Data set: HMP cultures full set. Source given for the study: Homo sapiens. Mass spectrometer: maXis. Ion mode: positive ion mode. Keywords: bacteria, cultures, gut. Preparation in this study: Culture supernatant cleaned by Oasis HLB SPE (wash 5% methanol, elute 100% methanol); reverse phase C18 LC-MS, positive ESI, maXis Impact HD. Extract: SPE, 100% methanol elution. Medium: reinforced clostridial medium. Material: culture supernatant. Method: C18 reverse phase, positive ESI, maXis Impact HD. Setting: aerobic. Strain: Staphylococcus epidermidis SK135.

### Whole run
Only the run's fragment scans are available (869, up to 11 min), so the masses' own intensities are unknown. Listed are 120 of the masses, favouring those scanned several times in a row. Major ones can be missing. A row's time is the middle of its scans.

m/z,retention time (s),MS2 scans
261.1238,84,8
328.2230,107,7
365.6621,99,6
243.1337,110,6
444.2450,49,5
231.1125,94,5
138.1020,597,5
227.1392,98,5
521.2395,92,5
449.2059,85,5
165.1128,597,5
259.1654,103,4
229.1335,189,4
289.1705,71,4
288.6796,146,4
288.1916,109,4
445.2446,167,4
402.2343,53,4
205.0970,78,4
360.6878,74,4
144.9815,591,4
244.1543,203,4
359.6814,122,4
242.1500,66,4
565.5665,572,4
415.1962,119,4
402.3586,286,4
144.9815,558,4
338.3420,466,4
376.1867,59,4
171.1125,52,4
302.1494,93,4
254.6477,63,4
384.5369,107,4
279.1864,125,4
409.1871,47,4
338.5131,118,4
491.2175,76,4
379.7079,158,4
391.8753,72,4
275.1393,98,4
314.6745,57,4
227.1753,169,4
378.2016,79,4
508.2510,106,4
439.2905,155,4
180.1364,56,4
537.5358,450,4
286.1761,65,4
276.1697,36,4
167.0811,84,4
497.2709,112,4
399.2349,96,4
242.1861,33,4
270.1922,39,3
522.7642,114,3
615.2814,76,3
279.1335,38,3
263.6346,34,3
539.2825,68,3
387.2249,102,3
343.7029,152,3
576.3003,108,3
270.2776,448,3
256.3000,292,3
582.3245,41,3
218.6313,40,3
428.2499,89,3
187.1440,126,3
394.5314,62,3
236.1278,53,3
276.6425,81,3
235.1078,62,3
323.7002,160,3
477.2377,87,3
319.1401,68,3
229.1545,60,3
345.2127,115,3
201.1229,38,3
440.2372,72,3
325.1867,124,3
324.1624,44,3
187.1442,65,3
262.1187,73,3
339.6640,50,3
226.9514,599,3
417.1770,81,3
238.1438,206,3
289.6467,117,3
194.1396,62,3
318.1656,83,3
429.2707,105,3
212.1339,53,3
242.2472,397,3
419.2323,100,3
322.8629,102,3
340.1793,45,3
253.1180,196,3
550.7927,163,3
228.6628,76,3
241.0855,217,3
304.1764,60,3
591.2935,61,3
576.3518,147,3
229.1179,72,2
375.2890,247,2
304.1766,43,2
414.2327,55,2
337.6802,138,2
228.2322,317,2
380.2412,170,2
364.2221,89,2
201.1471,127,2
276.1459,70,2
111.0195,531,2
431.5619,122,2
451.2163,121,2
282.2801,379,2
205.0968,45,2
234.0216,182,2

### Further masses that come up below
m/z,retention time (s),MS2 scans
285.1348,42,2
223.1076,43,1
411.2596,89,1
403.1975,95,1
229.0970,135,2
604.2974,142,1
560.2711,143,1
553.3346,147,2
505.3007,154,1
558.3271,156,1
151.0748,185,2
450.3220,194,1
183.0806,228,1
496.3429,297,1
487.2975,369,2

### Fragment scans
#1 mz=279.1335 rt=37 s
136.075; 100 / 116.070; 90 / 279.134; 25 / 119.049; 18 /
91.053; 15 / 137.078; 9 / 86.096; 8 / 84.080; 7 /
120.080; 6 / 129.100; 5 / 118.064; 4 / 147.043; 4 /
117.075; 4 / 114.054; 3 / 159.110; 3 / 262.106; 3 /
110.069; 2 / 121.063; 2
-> [M+H]+ of tyrosyl-proline (C14H18N2O4); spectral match. NC(Cc1ccc(O)cc1)C(=O)N1CCCC1C(=O)O. (Organic acids and derivatives / Carboxylic acids and derivatives).
Fragment ions:
  84.080 = C5H10N+ (loss of C9H9NO4)
  86.096 = C5H12N+ (loss of C9H7NO4)
  91.053 = C7H7+ benzyl/tropylium
  114.054 = C5H8NO2+ from *N1CCCC1C(=O)O
  116.070 = C5H10NO2+ from *N1CCCC1C(=O)O
  119.049 = C8H7O+ (loss of C6H12N2O3)
  136.075 = C8H10NO+ tyrosine immonium
  147.043 = C9H7O2+ (loss of C5H12N2O2)
  262.106 = C14H16NO4+ (loss of NH3)
  279.134 = C14H19N2O4+ (precursor)

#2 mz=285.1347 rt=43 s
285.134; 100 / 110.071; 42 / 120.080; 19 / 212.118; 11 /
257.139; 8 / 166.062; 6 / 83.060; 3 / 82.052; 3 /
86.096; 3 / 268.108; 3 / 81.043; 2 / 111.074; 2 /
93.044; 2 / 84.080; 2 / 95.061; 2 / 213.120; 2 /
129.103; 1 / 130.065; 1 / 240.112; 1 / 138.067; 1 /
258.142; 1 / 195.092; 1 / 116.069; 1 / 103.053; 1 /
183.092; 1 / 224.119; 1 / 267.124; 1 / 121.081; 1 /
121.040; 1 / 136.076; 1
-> [M+H]+ of C15H16N4O2; a weak lead is CYCLO(-HIS-PHE), O=C1NC(Cc2cnc[nH]2)C(=O)NC1Cc1ccccc1 or something close to it. Confidence 0.70. Likely class: Carboxylic acids and derivatives.
Fragment ions:
  81.043 = C4H5N2+
  83.060 = C4H7N2+
  84.080 = C5H10N+
  86.096 = C5H12N+ (loss of C10H5N3O2)
  93.044 = C5H5N2+ (loss of C10H12N2O2)
  95.061 = C5H7N2+ (loss of C10H10N2O2)
  110.071 = C5H8N3+ (loss of C10H9NO2)
  166.062 = C7H8N3O2+ (loss of C8H9N)
  212.118 = C13H14N3+ (loss of C2H3NO2)
  257.139 = C14H17N4O+ (loss of CO)
  268.108 = C15H14N3O2+ (loss of NH3)
  285.134 = C15H17N4O2+ (precursor)

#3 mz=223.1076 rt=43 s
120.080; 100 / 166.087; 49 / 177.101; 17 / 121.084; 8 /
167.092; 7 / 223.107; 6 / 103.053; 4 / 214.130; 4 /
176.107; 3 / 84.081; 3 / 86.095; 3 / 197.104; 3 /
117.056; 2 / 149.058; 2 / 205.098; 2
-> [M+H]+ of C11H14N2O3. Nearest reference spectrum Glycyl-L-phenylalanine, O=C(CN)NC(Cc1ccccc1)C(=O)O; the fit is partial, so an isomer is as likely. Compound class: Carboxylic acids and derivatives.
Fragment ions:
  103.053 = C8H7+ (loss of C3H8N2O3)
  149.058 = C9H9O2+ (loss of C2H6N2O)
  166.087 = C9H12NO2+ (loss of C2H3NO)
  177.101 = C10H13N2O+ (loss of CH2O2)
  205.098 = C11H13N2O2+ (loss of H2O)
  223.107 = C11H15N2O3+ (precursor)

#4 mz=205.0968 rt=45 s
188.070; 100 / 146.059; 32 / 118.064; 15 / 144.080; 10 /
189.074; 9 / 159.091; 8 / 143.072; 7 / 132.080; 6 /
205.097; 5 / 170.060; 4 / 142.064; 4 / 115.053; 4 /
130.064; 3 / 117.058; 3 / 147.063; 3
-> Tryptophan, C11H12N2O2, [M+H]+, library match (level 2). SMILES NC(Cc1c[nH]c2ccccc12)C(=O)O Could also be O=C(O)CNCc1c[nH]c2ccccc12. (Organoheterocyclic compounds / Indoles and derivatives).
Fragment ions:
  115.053 = C9H7+ (loss of C2H6N2O2)
  118.064 = C8H8N+ (loss of C3H5NO2)
  130.064 = C9H8N+ (loss of C2H5NO2)
  132.080 = C9H10N+ (loss of C2H3NO2)
  142.064 = C10H8N+ (loss of CH5NO2)
  144.080 = C10H10N+ (loss of CH3NO2)
  146.059 = C9H8NO+ (loss of C2H5NO)
  159.091 = C10H11N2+ (loss of CH2O2)
  170.060 = C11H8NO+ (loss of H2O + NH3)
  188.070 = C11H10NO2+ (loss of NH3)
  205.097 = C11H13N2O2+ (precursor)

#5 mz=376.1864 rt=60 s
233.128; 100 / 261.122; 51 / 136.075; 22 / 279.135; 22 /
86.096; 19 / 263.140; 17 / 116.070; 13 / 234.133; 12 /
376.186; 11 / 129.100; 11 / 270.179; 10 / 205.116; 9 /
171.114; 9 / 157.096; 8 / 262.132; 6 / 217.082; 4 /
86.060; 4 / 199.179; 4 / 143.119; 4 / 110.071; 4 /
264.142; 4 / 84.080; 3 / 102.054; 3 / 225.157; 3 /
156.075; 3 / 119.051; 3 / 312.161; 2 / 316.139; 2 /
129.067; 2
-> Likely Pro-Tyr-Pro, O=C(NC(Cc1ccc(O)cc1)C(=O)N1CCCC1C(=O)O)C1CCCN1 or a close isomer (C19H25N3O5, [M+H]+). Confidence 0.70.
Fragment ions:
  86.060 = C4H8NO+
  86.096 = C5H12N+
  116.070 = C5H10NO2+
  136.075 = C8H10NO+
  157.096 = C7H13N2O2+
  205.116 = C8H17N2O4+ (loss of C11H9NO)
  217.082 = C8H13N2O5+ (loss of C11H13N)
  233.128 = C13H17N2O2+ (loss of C6H9NO3)
  261.122 = C14H17N2O3+ (loss of C5H9NO2)
  262.132 = C17H16N3+
  279.135 = C14H19N2O4+ (loss of C5H7NO)
  376.186 = C19H26N3O5+ (precursor)

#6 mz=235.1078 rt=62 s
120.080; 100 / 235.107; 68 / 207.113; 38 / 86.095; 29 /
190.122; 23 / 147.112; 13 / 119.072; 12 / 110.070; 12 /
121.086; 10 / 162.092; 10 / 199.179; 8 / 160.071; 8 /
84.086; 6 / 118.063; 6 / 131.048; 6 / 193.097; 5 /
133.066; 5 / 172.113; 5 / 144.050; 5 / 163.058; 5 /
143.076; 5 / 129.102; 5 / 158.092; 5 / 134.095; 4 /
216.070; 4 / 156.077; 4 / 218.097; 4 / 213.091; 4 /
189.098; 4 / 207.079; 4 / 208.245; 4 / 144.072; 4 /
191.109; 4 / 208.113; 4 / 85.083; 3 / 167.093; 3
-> [M+H]+ of C12H14N2O3; a weak lead is CYCLO(-PHE-SER), O=C1NC(Cc2ccccc2)C(=O)NC1CO or something close to it. Confidence 0.69. Likely class: Carboxylic acids and derivatives. A better scan would help confirm this.
Fragment ions:
  119.072 = C8H9N+•
  131.048 = C9H7O+ (loss of C3H8N2O2)
  134.095 = C9H12N+ (loss of C3H3NO3)
  193.097 = C10H13N2O2+ (loss of C2H2O)
  207.113 = C11H15N2O2+ (loss of CO)
  235.107 = C12H15N2O3+ (precursor)

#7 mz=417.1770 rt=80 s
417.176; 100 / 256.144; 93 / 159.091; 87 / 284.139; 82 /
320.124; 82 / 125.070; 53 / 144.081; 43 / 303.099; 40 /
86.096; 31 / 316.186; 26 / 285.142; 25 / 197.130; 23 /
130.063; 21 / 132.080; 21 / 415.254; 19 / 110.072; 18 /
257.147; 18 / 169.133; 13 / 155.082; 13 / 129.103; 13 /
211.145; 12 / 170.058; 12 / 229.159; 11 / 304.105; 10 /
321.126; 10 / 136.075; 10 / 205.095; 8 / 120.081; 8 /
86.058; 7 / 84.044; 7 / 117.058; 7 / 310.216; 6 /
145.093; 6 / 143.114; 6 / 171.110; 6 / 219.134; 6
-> Likely O=C(O)CC(NC(=O)C(Cc1c[nH]c2ccccc12)NC(=O)C1CCCN1)C(=O)O or a close isomer (C20H24N4O6, [M+H]+). Confidence 0.77.
Fragment ions:
  84.044 = C4H6NO+
  86.096 = C5H12N+
  125.070 = C6H9N2O+
  132.080 = C9H10N+
  136.075 = C8H10NO+
  144.081 = C10H10N+
  159.091 = C10H11N2+
  169.133 = C9H17N2O+
  170.058 = C11H8NO+
  219.134 = C9H19N2O4+ (loss of C11H6N2O2)
  229.159 = C16H21O+ (loss of C4H4N4O5)
  256.144 = C15H18N3O+ (loss of C5H7NO5)
  284.139 = C16H18N3O2+ (loss of C4H7NO4)
  303.099 = C18H13N3O2+•
  320.124 = C15H18N3O5+ (loss of C5H7NO)
  417.176 = C20H25N4O6+ (precursor)

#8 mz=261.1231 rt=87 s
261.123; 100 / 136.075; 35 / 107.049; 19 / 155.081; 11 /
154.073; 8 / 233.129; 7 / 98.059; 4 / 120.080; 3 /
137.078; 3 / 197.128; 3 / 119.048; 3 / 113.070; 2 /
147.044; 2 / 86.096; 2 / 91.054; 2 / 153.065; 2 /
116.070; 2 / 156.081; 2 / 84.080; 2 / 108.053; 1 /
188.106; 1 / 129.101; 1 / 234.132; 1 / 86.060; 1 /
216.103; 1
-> Formula C14H16N2O3, ion [M+H]+. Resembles cyclo(tyrosyl-prolyl) (O=C1C(Cc2ccc(O)cc2)N=C(O)C2CCCN12) but not peak for peak; possibly an isomer. Class: Carboxylic acids and derivatives.
Fragment ions:
  91.054 = C7H7+ (loss of C7H10N2O3)
  98.059 = C5H8NO+ (loss of C9H9NO2)
  107.049 = C7H7O+ (loss of C7H10N2O2)
  113.070 = C5H9N2O+ (loss of C9H8O2)
  119.048 = C8H7O+ (loss of C6H10N2O2)
  136.075 = C8H10NO+ (loss of C6H7NO2)
  147.044 = C9H7O2+ (loss of C5H10N2O)
  153.065 = C7H9N2O2+ (loss of C7H8O)
  154.073 = C7H10N2O2+•
  155.081 = C7H11N2O2+ (loss of C7H6O)
  188.106 = C12H14NO+ (loss of C2H3NO2)
  233.129 = C13H17N2O2+ (loss of CO)
  261.123 = C14H17N2O3+ (precursor)

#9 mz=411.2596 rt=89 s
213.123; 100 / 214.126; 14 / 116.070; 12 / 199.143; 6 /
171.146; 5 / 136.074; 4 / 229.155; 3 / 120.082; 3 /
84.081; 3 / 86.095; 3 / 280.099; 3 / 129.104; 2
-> Likely CC(C)C(N)C(=O)NC(C(=O)N1CCCC1C(=O)N1CCCC1C(=O)O)C(C)C or a close isomer (C20H34N4O5, [M+H]+). Confidence 0.76. Likely class: Polypeptides.
Fragment ions:
  116.070 = C5H10NO2+
  199.143 = C10H19N2O2+
  213.123 = C10H17N2O3+ (loss of C10H18N2O2)

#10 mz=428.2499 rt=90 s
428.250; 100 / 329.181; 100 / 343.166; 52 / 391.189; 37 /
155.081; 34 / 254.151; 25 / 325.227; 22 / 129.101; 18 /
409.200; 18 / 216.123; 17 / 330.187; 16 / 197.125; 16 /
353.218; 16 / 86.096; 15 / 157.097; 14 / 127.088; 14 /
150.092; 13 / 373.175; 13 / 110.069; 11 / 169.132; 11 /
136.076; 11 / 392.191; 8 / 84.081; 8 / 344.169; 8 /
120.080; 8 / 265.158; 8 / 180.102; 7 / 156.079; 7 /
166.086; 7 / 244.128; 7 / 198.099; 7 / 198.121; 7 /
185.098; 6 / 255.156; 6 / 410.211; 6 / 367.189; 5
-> Likely CC(C)C(N)C(=O)N1CCCC1C(=O)NCC(=O)NC(C(=O)NCC(=O)O)C(C)C or a close isomer (C19H33N5O6, [M+H]+). Confidence 0.71. Likely class: Polypeptides.
Fragment ions:
  84.081 = C5H10N+
  86.096 = C5H12N+
  136.076 = C8H10NO+
  150.092 = C9H12NO+
  155.081 = C7H11N2O2+
  156.079 = C11H10N+
  157.097 = C7H13N2O2+
  166.086 = C9H12NO2+
  169.132 = C9H17N2O+
  180.102 = C10H14NO2+
  197.125 = C5H17N4O4+
  244.128 = C10H18N3O4+ (loss of C9H16N2O2)
  329.181 = C14H25N4O5+ (loss of C5H9NO)
  353.218 = C17H29N4O4+ (loss of C2H5NO2)
  428.250 = C19H34N5O6+ (precursor)

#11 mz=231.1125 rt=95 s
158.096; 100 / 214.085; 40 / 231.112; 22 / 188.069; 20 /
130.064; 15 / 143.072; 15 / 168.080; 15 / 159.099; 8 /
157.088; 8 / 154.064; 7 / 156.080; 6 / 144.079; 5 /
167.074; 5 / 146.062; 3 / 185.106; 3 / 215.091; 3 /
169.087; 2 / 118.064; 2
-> [M+H]+ of Tetrahydroharman-3-carboxylic acid (C13H14N2O2); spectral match. CC1NC(C(=O)O)Cc2c1[nH]c1ccccc21 No standard was run, so an isomer is possible. (Alkaloids and derivatives > Harmala alkaloids).
Fragment ions:
  118.064 = C8H8N+ (loss of C5H7NO2)
  130.064 = C9H8N+ indolylmethyl (quinolinium)
  143.072 = C10H9N+•
  154.064 = C11H8N+ (loss of C2H7NO2)
  156.080 = C11H10N+ (loss of C2H5NO2)
  158.096 = C11H12N+ (loss of C2H3NO2)
  168.080 = C12H10N+ (loss of CH5NO2)
  185.106 = C12H13N2+ (loss of CH2O2)
  188.069 = C11H10NO2+ (loss of C2H5N)
  214.085 = C13H12NO2+ (loss of NH3)
  231.112 = C13H15N2O2+ (precursor)

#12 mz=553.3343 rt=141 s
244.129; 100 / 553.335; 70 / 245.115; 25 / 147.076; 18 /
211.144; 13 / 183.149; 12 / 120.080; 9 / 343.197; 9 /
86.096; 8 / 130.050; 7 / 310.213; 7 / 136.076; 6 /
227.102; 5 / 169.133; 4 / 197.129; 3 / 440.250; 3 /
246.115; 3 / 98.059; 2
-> [M+H]+ of C26H44N6O7; a weak lead is CC(C)CC(N)C(=O)N1CCCC1C(=O)NC(C(=O)N1CCCC1C(=O)NC(CCC(N)=O)C(=O)O)C(C)C or something close to it. Confidence 0.58.
Fragment ions:
  86.096 = C5H12N+
  130.050 = C5H8NO3+
  136.076 = C8H10NO+
  147.076 = C5H11N2O3+
  169.133 = C9H17N2O+
  183.149 = C10H19N2O+
  211.144 = C11H19N2O2+
  244.129 = C10H18N3O4+
  343.197 = C15H27N4O5+
  553.335 = C26H45N6O7+ (precursor)

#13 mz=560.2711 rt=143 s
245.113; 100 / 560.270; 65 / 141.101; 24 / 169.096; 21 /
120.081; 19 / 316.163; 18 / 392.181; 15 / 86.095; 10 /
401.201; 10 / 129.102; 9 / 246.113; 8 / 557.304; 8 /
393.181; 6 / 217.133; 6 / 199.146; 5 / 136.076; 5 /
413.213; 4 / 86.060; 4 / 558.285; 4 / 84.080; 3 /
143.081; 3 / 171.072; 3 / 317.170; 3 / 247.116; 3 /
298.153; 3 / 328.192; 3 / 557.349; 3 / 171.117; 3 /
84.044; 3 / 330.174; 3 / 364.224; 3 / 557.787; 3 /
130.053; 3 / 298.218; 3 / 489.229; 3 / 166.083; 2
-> Likely CC(N)C(=O)N1CCCC1C(=O)NC(Cc1ccccc1)C(=O)N1CCCC1C(=O)NC(CCC(=O)O)C(=O)O or a close isomer (C27H37N5O8, [M+H]+). Confidence 0.74.
Fragment ions:
  86.060 = C4H8NO+
  86.095 = C5H12N+
  136.076 = C8H10NO+
  141.101 = C7H13N2O+
  169.096 = C8H13N2O2+
  199.146 = C15H19+
  217.133 = C13H17N2O+
  245.113 = C10H17N2O5+
  316.163 = C17H22N3O3+
  393.181 = C23H25N2O4+ (loss of C4H13N3O4)
  401.201 = C17H29N4O7+ (loss of C10H9NO)
  413.213 = C21H33O8+ (loss of C6H5N5)
  560.270 = C27H38N5O8+ (precursor)

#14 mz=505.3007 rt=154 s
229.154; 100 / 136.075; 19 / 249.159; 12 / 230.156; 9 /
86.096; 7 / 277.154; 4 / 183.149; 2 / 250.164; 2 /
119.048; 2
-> [M+H]+ of C26H40N4O6; a weak lead is CCC(C)C(NC(=O)C1CCCN1C(=O)C(NC(=O)C(N)Cc1ccc(O)cc1)C(C)CC)C(=O)O or something close to it. Confidence 0.53. Likely class: Polypeptides.
Fragment ions:
  86.096 = C5H12N+
  136.075 = C8H10NO+
  229.154 = C11H21N2O3+
  249.159 = C14H21N2O2+
  277.154 = C15H21N2O3+
Ranked candidates for C26H40N4O6 [M+H]+:
  CCC(C)C(NC(=O)C1CCCN1C(=O)C(NC(=O)C(N)Cc1ccc(O)cc1)C(C)CC)C(=O)O, p=0.38
  CCC(C)C(NC(=O)C1CCCN1C(=O)C(CC(C)C)NC(=O)C(N)Cc1ccc(O)cc1)C(=O)O (in silico), p=0.03
  CCC(C)C(NC(=O)C(N)Cc1ccc(O)cc1)C(=O)N1CCCC1C(=O)NC(CC(C)C)C(=O)O (in silico), p=0.03
  not listed, p=0.56

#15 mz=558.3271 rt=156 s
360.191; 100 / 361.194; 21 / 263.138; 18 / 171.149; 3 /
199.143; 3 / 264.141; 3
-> Likely CC(C)C(N)C(=O)NC(C(=O)N1CCCC1C(=O)N1CCCC1C(=O)NC(Cc1ccccc1)C(=O)O)C(C)C or a close isomer (C29H43N5O6, [M+H]+). Confidence 0.78. Likely class: Polypeptides.
Fragment ions:
  263.138 = C14H19N2O3+
  360.191 = C19H26N3O4+ (loss of C10H18N2O2)

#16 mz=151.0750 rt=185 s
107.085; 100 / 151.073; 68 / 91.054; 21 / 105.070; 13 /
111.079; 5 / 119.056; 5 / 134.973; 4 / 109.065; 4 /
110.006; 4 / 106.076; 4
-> Level 2: 3,4-Dimethylbenzoic acid | C9H10O2 | [M+H]+ | Cc1ccc(C(=O)O)cc1C Ambiguous: Hydrocinnamic acid (O=C(O)CCc1ccccc1) fits too. Belongs to Benzene and substituted derivatives.
Fragment ions:
  91.054 = C7H7+ (loss of C2H4O2)
  105.070 = C8H9+ (loss of CH2O2)
  107.085 = C8H11+ (loss of CO2)
  109.065 = C7H9O+ (loss of C2H2O)
  151.073 = C9H11O2+ (precursor)

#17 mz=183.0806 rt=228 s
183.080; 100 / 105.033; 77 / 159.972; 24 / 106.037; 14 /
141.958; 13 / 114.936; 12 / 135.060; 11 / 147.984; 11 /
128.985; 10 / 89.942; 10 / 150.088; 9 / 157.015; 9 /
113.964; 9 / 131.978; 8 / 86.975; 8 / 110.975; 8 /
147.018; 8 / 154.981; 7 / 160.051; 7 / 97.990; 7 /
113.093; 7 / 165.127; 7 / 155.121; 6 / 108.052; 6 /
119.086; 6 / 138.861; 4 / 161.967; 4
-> [M+H]+ of C13H10O; best candidate, uncertain: Benzophenone, O=C(c1ccccc1)c1ccccc1.

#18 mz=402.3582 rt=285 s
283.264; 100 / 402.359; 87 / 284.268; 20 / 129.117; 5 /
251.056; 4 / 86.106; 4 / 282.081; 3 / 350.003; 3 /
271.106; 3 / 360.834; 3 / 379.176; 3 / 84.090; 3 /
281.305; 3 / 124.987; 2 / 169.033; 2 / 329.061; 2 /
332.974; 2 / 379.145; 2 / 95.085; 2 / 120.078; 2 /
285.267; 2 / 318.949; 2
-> [M]+ of C23H48NO4; a weak lead is 2-hexadecanoyloxyethyl-bis(2-hydroxyethyl)-methylazanium, CCCCCCCCCCCCCCCC(=O)OCC[N+](C)(CCO)CCO or something close to it. Confidence 0.66.
Fragment ions:
  283.264 = C18H35O2+ (loss of C5H13NO2)
  402.359 = C23H48NO4+ (precursor)

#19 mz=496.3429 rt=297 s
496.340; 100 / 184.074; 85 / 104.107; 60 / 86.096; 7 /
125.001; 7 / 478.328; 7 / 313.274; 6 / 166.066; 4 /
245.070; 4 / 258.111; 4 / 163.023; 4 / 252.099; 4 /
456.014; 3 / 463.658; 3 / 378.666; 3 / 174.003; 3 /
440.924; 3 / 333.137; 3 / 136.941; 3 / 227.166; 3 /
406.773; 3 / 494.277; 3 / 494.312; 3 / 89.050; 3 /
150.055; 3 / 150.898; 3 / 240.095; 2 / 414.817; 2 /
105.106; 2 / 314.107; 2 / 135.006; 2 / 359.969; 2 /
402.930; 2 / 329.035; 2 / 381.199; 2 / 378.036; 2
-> Tentative: LPC 16:0 (C24H50NO7P, [M+H]+). Compound class: lysophosphatidylcholine.
Fragment ions:
  86.096 = C5H12N+
  104.107 = C5H14NO+
  125.001 = C2H6O4P+
  313.274 = C19H37O3+ (loss of C5H14NO4P)
  478.328 = C24H49NO6P+ (loss of H2O)
  496.340 = C24H51NO7P+ (precursor)

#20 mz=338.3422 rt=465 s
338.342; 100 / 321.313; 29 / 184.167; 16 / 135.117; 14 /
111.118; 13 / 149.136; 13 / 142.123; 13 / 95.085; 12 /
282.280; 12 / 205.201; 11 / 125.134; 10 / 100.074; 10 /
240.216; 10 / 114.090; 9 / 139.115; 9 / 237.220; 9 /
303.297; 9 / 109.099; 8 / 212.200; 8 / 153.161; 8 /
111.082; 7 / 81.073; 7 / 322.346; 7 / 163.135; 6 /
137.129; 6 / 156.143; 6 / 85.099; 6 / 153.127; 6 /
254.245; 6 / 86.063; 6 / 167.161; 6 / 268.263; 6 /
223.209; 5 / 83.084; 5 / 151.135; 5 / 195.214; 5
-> Probably FA 22:1 amide, C22H43NO, as [M+H]+.

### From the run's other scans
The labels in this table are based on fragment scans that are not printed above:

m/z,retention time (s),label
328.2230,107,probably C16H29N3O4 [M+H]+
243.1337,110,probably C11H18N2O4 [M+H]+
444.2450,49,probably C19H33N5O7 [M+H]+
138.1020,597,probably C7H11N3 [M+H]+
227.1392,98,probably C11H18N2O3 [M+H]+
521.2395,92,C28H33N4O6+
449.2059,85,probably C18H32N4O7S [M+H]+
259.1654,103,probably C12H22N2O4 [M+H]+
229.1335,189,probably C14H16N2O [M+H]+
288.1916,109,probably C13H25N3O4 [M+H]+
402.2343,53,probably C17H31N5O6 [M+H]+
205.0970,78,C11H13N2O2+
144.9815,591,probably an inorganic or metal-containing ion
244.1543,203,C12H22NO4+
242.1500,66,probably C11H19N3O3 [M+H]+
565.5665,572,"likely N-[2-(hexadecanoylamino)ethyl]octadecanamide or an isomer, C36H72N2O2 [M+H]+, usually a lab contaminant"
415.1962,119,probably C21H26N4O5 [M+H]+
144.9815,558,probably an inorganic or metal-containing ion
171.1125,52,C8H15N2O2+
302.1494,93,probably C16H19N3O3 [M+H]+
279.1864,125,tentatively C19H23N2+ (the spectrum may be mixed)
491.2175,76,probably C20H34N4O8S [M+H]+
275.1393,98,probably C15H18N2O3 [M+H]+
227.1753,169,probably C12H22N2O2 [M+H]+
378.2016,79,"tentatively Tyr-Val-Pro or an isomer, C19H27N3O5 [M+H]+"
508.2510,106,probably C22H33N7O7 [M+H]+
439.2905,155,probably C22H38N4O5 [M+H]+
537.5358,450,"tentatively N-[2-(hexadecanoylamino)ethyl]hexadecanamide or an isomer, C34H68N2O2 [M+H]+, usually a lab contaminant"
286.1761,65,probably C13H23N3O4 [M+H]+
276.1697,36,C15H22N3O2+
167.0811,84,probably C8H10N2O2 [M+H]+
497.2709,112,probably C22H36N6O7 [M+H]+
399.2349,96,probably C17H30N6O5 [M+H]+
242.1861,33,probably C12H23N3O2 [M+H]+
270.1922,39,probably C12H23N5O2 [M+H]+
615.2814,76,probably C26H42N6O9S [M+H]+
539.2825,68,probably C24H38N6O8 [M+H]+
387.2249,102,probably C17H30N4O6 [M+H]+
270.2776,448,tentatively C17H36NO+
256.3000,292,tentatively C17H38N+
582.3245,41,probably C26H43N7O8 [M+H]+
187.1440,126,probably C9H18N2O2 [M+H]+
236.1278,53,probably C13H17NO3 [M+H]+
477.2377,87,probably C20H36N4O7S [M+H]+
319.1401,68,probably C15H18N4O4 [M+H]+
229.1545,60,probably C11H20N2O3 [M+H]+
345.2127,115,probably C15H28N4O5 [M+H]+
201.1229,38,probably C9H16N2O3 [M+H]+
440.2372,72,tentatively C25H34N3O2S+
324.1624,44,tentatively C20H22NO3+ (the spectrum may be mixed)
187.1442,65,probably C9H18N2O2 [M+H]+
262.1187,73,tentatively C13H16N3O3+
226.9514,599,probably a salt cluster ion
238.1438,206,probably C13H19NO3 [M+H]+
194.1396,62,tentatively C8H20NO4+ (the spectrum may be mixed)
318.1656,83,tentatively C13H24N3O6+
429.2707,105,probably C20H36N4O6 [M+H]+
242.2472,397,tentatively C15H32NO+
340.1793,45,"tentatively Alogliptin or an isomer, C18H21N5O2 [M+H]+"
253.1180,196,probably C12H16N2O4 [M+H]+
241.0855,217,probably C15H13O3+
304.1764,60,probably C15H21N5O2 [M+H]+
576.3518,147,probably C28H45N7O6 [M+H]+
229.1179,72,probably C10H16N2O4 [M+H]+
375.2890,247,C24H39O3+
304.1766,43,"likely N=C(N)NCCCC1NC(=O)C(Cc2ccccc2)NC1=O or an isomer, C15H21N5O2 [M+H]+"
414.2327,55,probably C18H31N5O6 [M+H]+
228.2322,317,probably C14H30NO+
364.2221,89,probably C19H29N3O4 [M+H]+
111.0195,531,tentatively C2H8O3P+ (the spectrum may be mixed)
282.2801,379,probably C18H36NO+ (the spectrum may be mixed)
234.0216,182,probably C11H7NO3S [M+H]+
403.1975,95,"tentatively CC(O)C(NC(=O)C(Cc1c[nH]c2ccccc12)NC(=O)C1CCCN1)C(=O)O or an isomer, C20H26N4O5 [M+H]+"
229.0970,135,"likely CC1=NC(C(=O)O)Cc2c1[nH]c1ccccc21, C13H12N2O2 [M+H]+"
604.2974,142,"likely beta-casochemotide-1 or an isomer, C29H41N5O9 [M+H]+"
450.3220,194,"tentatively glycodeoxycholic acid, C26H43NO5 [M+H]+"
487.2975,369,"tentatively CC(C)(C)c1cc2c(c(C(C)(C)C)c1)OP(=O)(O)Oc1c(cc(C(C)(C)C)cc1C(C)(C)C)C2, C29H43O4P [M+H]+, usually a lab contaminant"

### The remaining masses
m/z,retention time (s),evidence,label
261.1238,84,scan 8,"tentatively cyclo(tyrosyl-prolyl) or an isomer, C14H16N2O3 [M+H]+"
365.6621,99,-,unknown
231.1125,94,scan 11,"putatively Tetrahydroharman-3-carboxylic acid, C13H14N2O2 [M+H]+"
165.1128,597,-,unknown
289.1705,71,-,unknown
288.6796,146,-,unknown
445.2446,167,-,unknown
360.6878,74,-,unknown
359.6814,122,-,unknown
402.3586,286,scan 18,"tentatively 2-hexadecanoyloxyethyl-bis(2-hydroxyethyl)-methylazanium or an isomer, C23H48NO4 [M]+, usually a lab contaminant"
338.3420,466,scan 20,"likely FA 22:1 amide, C22H43NO [M+H]+, usually a lab contaminant"
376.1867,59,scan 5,"likely Pro-Tyr-Pro or an isomer, C19H25N3O5 [M+H]+"
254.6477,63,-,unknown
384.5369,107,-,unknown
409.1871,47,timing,probably [2M+H]+ of the molecule that gives 205.0968 (putatively Tryptophan or an isomer)
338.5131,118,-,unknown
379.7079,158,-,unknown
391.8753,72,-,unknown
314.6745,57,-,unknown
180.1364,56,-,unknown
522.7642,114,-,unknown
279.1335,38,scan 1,"putatively tyrosyl-proline, C14H18N2O4 [M+H]+"
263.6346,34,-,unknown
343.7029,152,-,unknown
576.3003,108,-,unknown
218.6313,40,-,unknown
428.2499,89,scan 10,"likely CC(C)C(N)C(=O)N1CCCC1C(=O)NCC(=O)NC(C(=O)NCC(=O)O)C(C)C or an isomer, C19H33N5O6 [M+H]+"
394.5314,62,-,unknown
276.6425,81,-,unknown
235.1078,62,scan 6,"tentatively CYCLO(-PHE-SER) or an isomer, C12H14N2O3 [M+H]+"
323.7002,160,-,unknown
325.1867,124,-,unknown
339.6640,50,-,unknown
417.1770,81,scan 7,"likely O=C(O)CC(NC(=O)C(Cc1c[nH]c2ccccc12)NC(=O)C1CCCN1)C(=O)O or an isomer, C20H24N4O6 [M+H]+"
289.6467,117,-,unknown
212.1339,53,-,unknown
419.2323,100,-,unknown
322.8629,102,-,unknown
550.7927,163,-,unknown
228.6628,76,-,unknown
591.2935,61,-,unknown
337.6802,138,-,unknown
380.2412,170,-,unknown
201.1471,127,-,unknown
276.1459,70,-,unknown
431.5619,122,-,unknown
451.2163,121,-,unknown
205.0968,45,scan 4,"putatively Tryptophan or an isomer, C11H12N2O2 [M+H]+"
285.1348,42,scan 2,"tentatively CYCLO(-HIS-PHE) or an isomer, C15H16N4O2 [M+H]+"
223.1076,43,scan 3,"tentatively Glycyl-L-phenylalanine or an isomer, C11H14N2O3 [M+H]+"
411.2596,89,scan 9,"likely CC(C)C(N)C(=O)NC(C(=O)N1CCCC1C(=O)N1CCCC1C(=O)O)C(C)C or an isomer, C20H34N4O5 [M+H]+"
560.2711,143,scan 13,"likely CC(N)C(=O)N1CCCC1C(=O)NC(Cc1ccccc1)C(=O)N1CCCC1C(=O)NC(CCC(=O)O)C(=O)O or an isomer, C27H37N5O8 [M+H]+"
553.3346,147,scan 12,"tentatively CC(C)CC(N)C(=O)N1CCCC1C(=O)NC(C(=O)N1CCCC1C(=O)NC(CCC(N)=O)C(=O)O)C(C)C or an isomer, C26H44N6O7 [M+H]+"
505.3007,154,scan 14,"tentatively CCC(C)C(NC(=O)C1CCCN1C(=O)C(NC(=O)C(N)Cc1ccc(O)cc1)C(C)CC)C(=O)O or an isomer, C26H40N4O6 [M+H]+"
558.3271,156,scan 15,"likely CC(C)C(N)C(=O)NC(C(=O)N1CCCC1C(=O)N1CCCC1C(=O)NC(Cc1ccccc1)C(=O)O)C(C)C or an isomer, C29H43N5O6 [M+H]+"
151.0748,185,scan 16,"putatively 3,4-Dimethylbenzoic acid or an isomer, C9H10O2 [M+H]+"
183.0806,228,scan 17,"tentatively Benzophenone, C13H10O [M+H]+, usually a lab contaminant"
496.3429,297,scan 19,"tentatively LPC 16:0 or an isomer, C24H50NO7P [M+H]+"

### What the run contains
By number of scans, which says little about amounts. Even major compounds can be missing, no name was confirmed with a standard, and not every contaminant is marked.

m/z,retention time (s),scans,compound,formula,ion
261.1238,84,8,tentatively cyclo(tyrosyl-prolyl) or an isomer,C14H16N2O3,[M+H]+
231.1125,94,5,putatively Tetrahydroharman-3-carboxylic acid,C13H14N2O2,[M+H]+
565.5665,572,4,"likely N-[2-(hexadecanoylamino)ethyl]octadecanamide or an isomer, usually a lab contaminant",C36H72N2O2,[M+H]+
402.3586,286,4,"tentatively 2-hexadecanoyloxyethyl-bis(2-hydroxyethyl)-methylazanium or an isomer, usually a lab contaminant",C23H48NO4,[M]+
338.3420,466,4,"likely FA 22:1 amide, usually a lab contaminant",C22H43NO,[M+H]+
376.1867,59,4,likely Pro-Tyr-Pro or an isomer,C19H25N3O5,[M+H]+
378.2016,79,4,tentatively Tyr-Val-Pro or an isomer,C19H27N3O5,[M+H]+
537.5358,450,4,"tentatively N-[2-(hexadecanoylamino)ethyl]hexadecanamide or an isomer, usually a lab contaminant",C34H68N2O2,[M+H]+
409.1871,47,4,putatively Tryptophan or an isomer,C11H12N2O2,probably [2M+H]+
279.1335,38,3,putatively tyrosyl-proline,C14H18N2O4,[M+H]+
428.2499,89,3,likely CC(C)C(N)C(=O)N1CCCC1C(=O)NCC(=O)NC(C(=O)NCC(=O)O)C(C)C or an isomer,C19H33N5O6,[M+H]+
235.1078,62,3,tentatively CYCLO(-PHE-SER) or an isomer,C12H14N2O3,[M+H]+
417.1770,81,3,likely O=C(O)CC(NC(=O)C(Cc1c[nH]c2ccccc12)NC(=O)C1CCCN1)C(=O)O or an isomer,C20H24N4O6,[M+H]+
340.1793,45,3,tentatively Alogliptin or an isomer,C18H21N5O2,[M+H]+
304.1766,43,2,likely N=C(N)NCCCC1NC(=O)C(Cc2ccccc2)NC1=O or an isomer,C15H21N5O2,[M+H]+
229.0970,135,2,likely CC1=NC(C(=O)O)Cc2c1[nH]c1ccccc21,C13H12N2O2,[M+H]+
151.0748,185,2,"putatively 3,4-Dimethylbenzoic acid or an isomer",C9H10O2,[M+H]+
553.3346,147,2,tentatively CC(C)CC(N)C(=O)N1CCCC1C(=O)NC(C(=O)N1CCCC1C(=O)NC(CCC(N)=O)C(=O)O)C(C)C or an isomer,C26H44N6O7,[M+H]+
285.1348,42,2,tentatively CYCLO(-HIS-PHE) or an isomer,C15H16N4O2,[M+H]+
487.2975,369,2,"tentatively CC(C)(C)c1cc2c(c(C(C)(C)C)c1)OP(=O)(O)Oc1c(cc(C(C)(C)C)cc1C(C)(C)C)C2, usually a lab contaminant",C29H43O4P,[M+H]+
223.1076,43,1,tentatively Glycyl-L-phenylalanine or an isomer,C11H14N2O3,[M+H]+
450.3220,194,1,tentatively glycodeoxycholic acid,C26H43NO5,[M+H]+
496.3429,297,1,tentatively LPC 16:0 or an isomer,C24H50NO7P,[M+H]+
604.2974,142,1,likely beta-casochemotide-1 or an isomer,C29H41N5O9,[M+H]+
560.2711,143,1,likely CC(N)C(=O)N1CCCC1C(=O)NC(Cc1ccccc1)C(=O)N1CCCC1C(=O)NC(CCC(=O)O)C(=O)O or an isomer,C27H37N5O8,[M+H]+
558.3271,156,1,likely CC(C)C(N)C(=O)NC(C(=O)N1CCCC1C(=O)N1CCCC1C(=O)NC(Cc1ccccc1)C(=O)O)C(C)C or an isomer,C29H43N5O6,[M+H]+
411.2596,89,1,likely CC(C)C(N)C(=O)NC(C(=O)N1CCCC1C(=O)N1CCCC1C(=O)O)C(C)C or an isomer,C20H34N4O5,[M+H]+
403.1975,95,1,tentatively CC(O)C(NC(=O)C(Cc1c[nH]c2ccccc12)NC(=O)C1CCCN1)C(=O)O or an isomer,C20H26N4O5,[M+H]+
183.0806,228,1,"tentatively Benzophenone, usually a lab contaminant",C13H10O,[M+H]+
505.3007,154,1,tentatively CCC(C)C(NC(=O)C1CCCN1C(=O)C(NC(=O)C(N)Cc1ccc(O)cc1)C(C)CC)C(=O)O or an isomer,C26H40N4O6,[M+H]+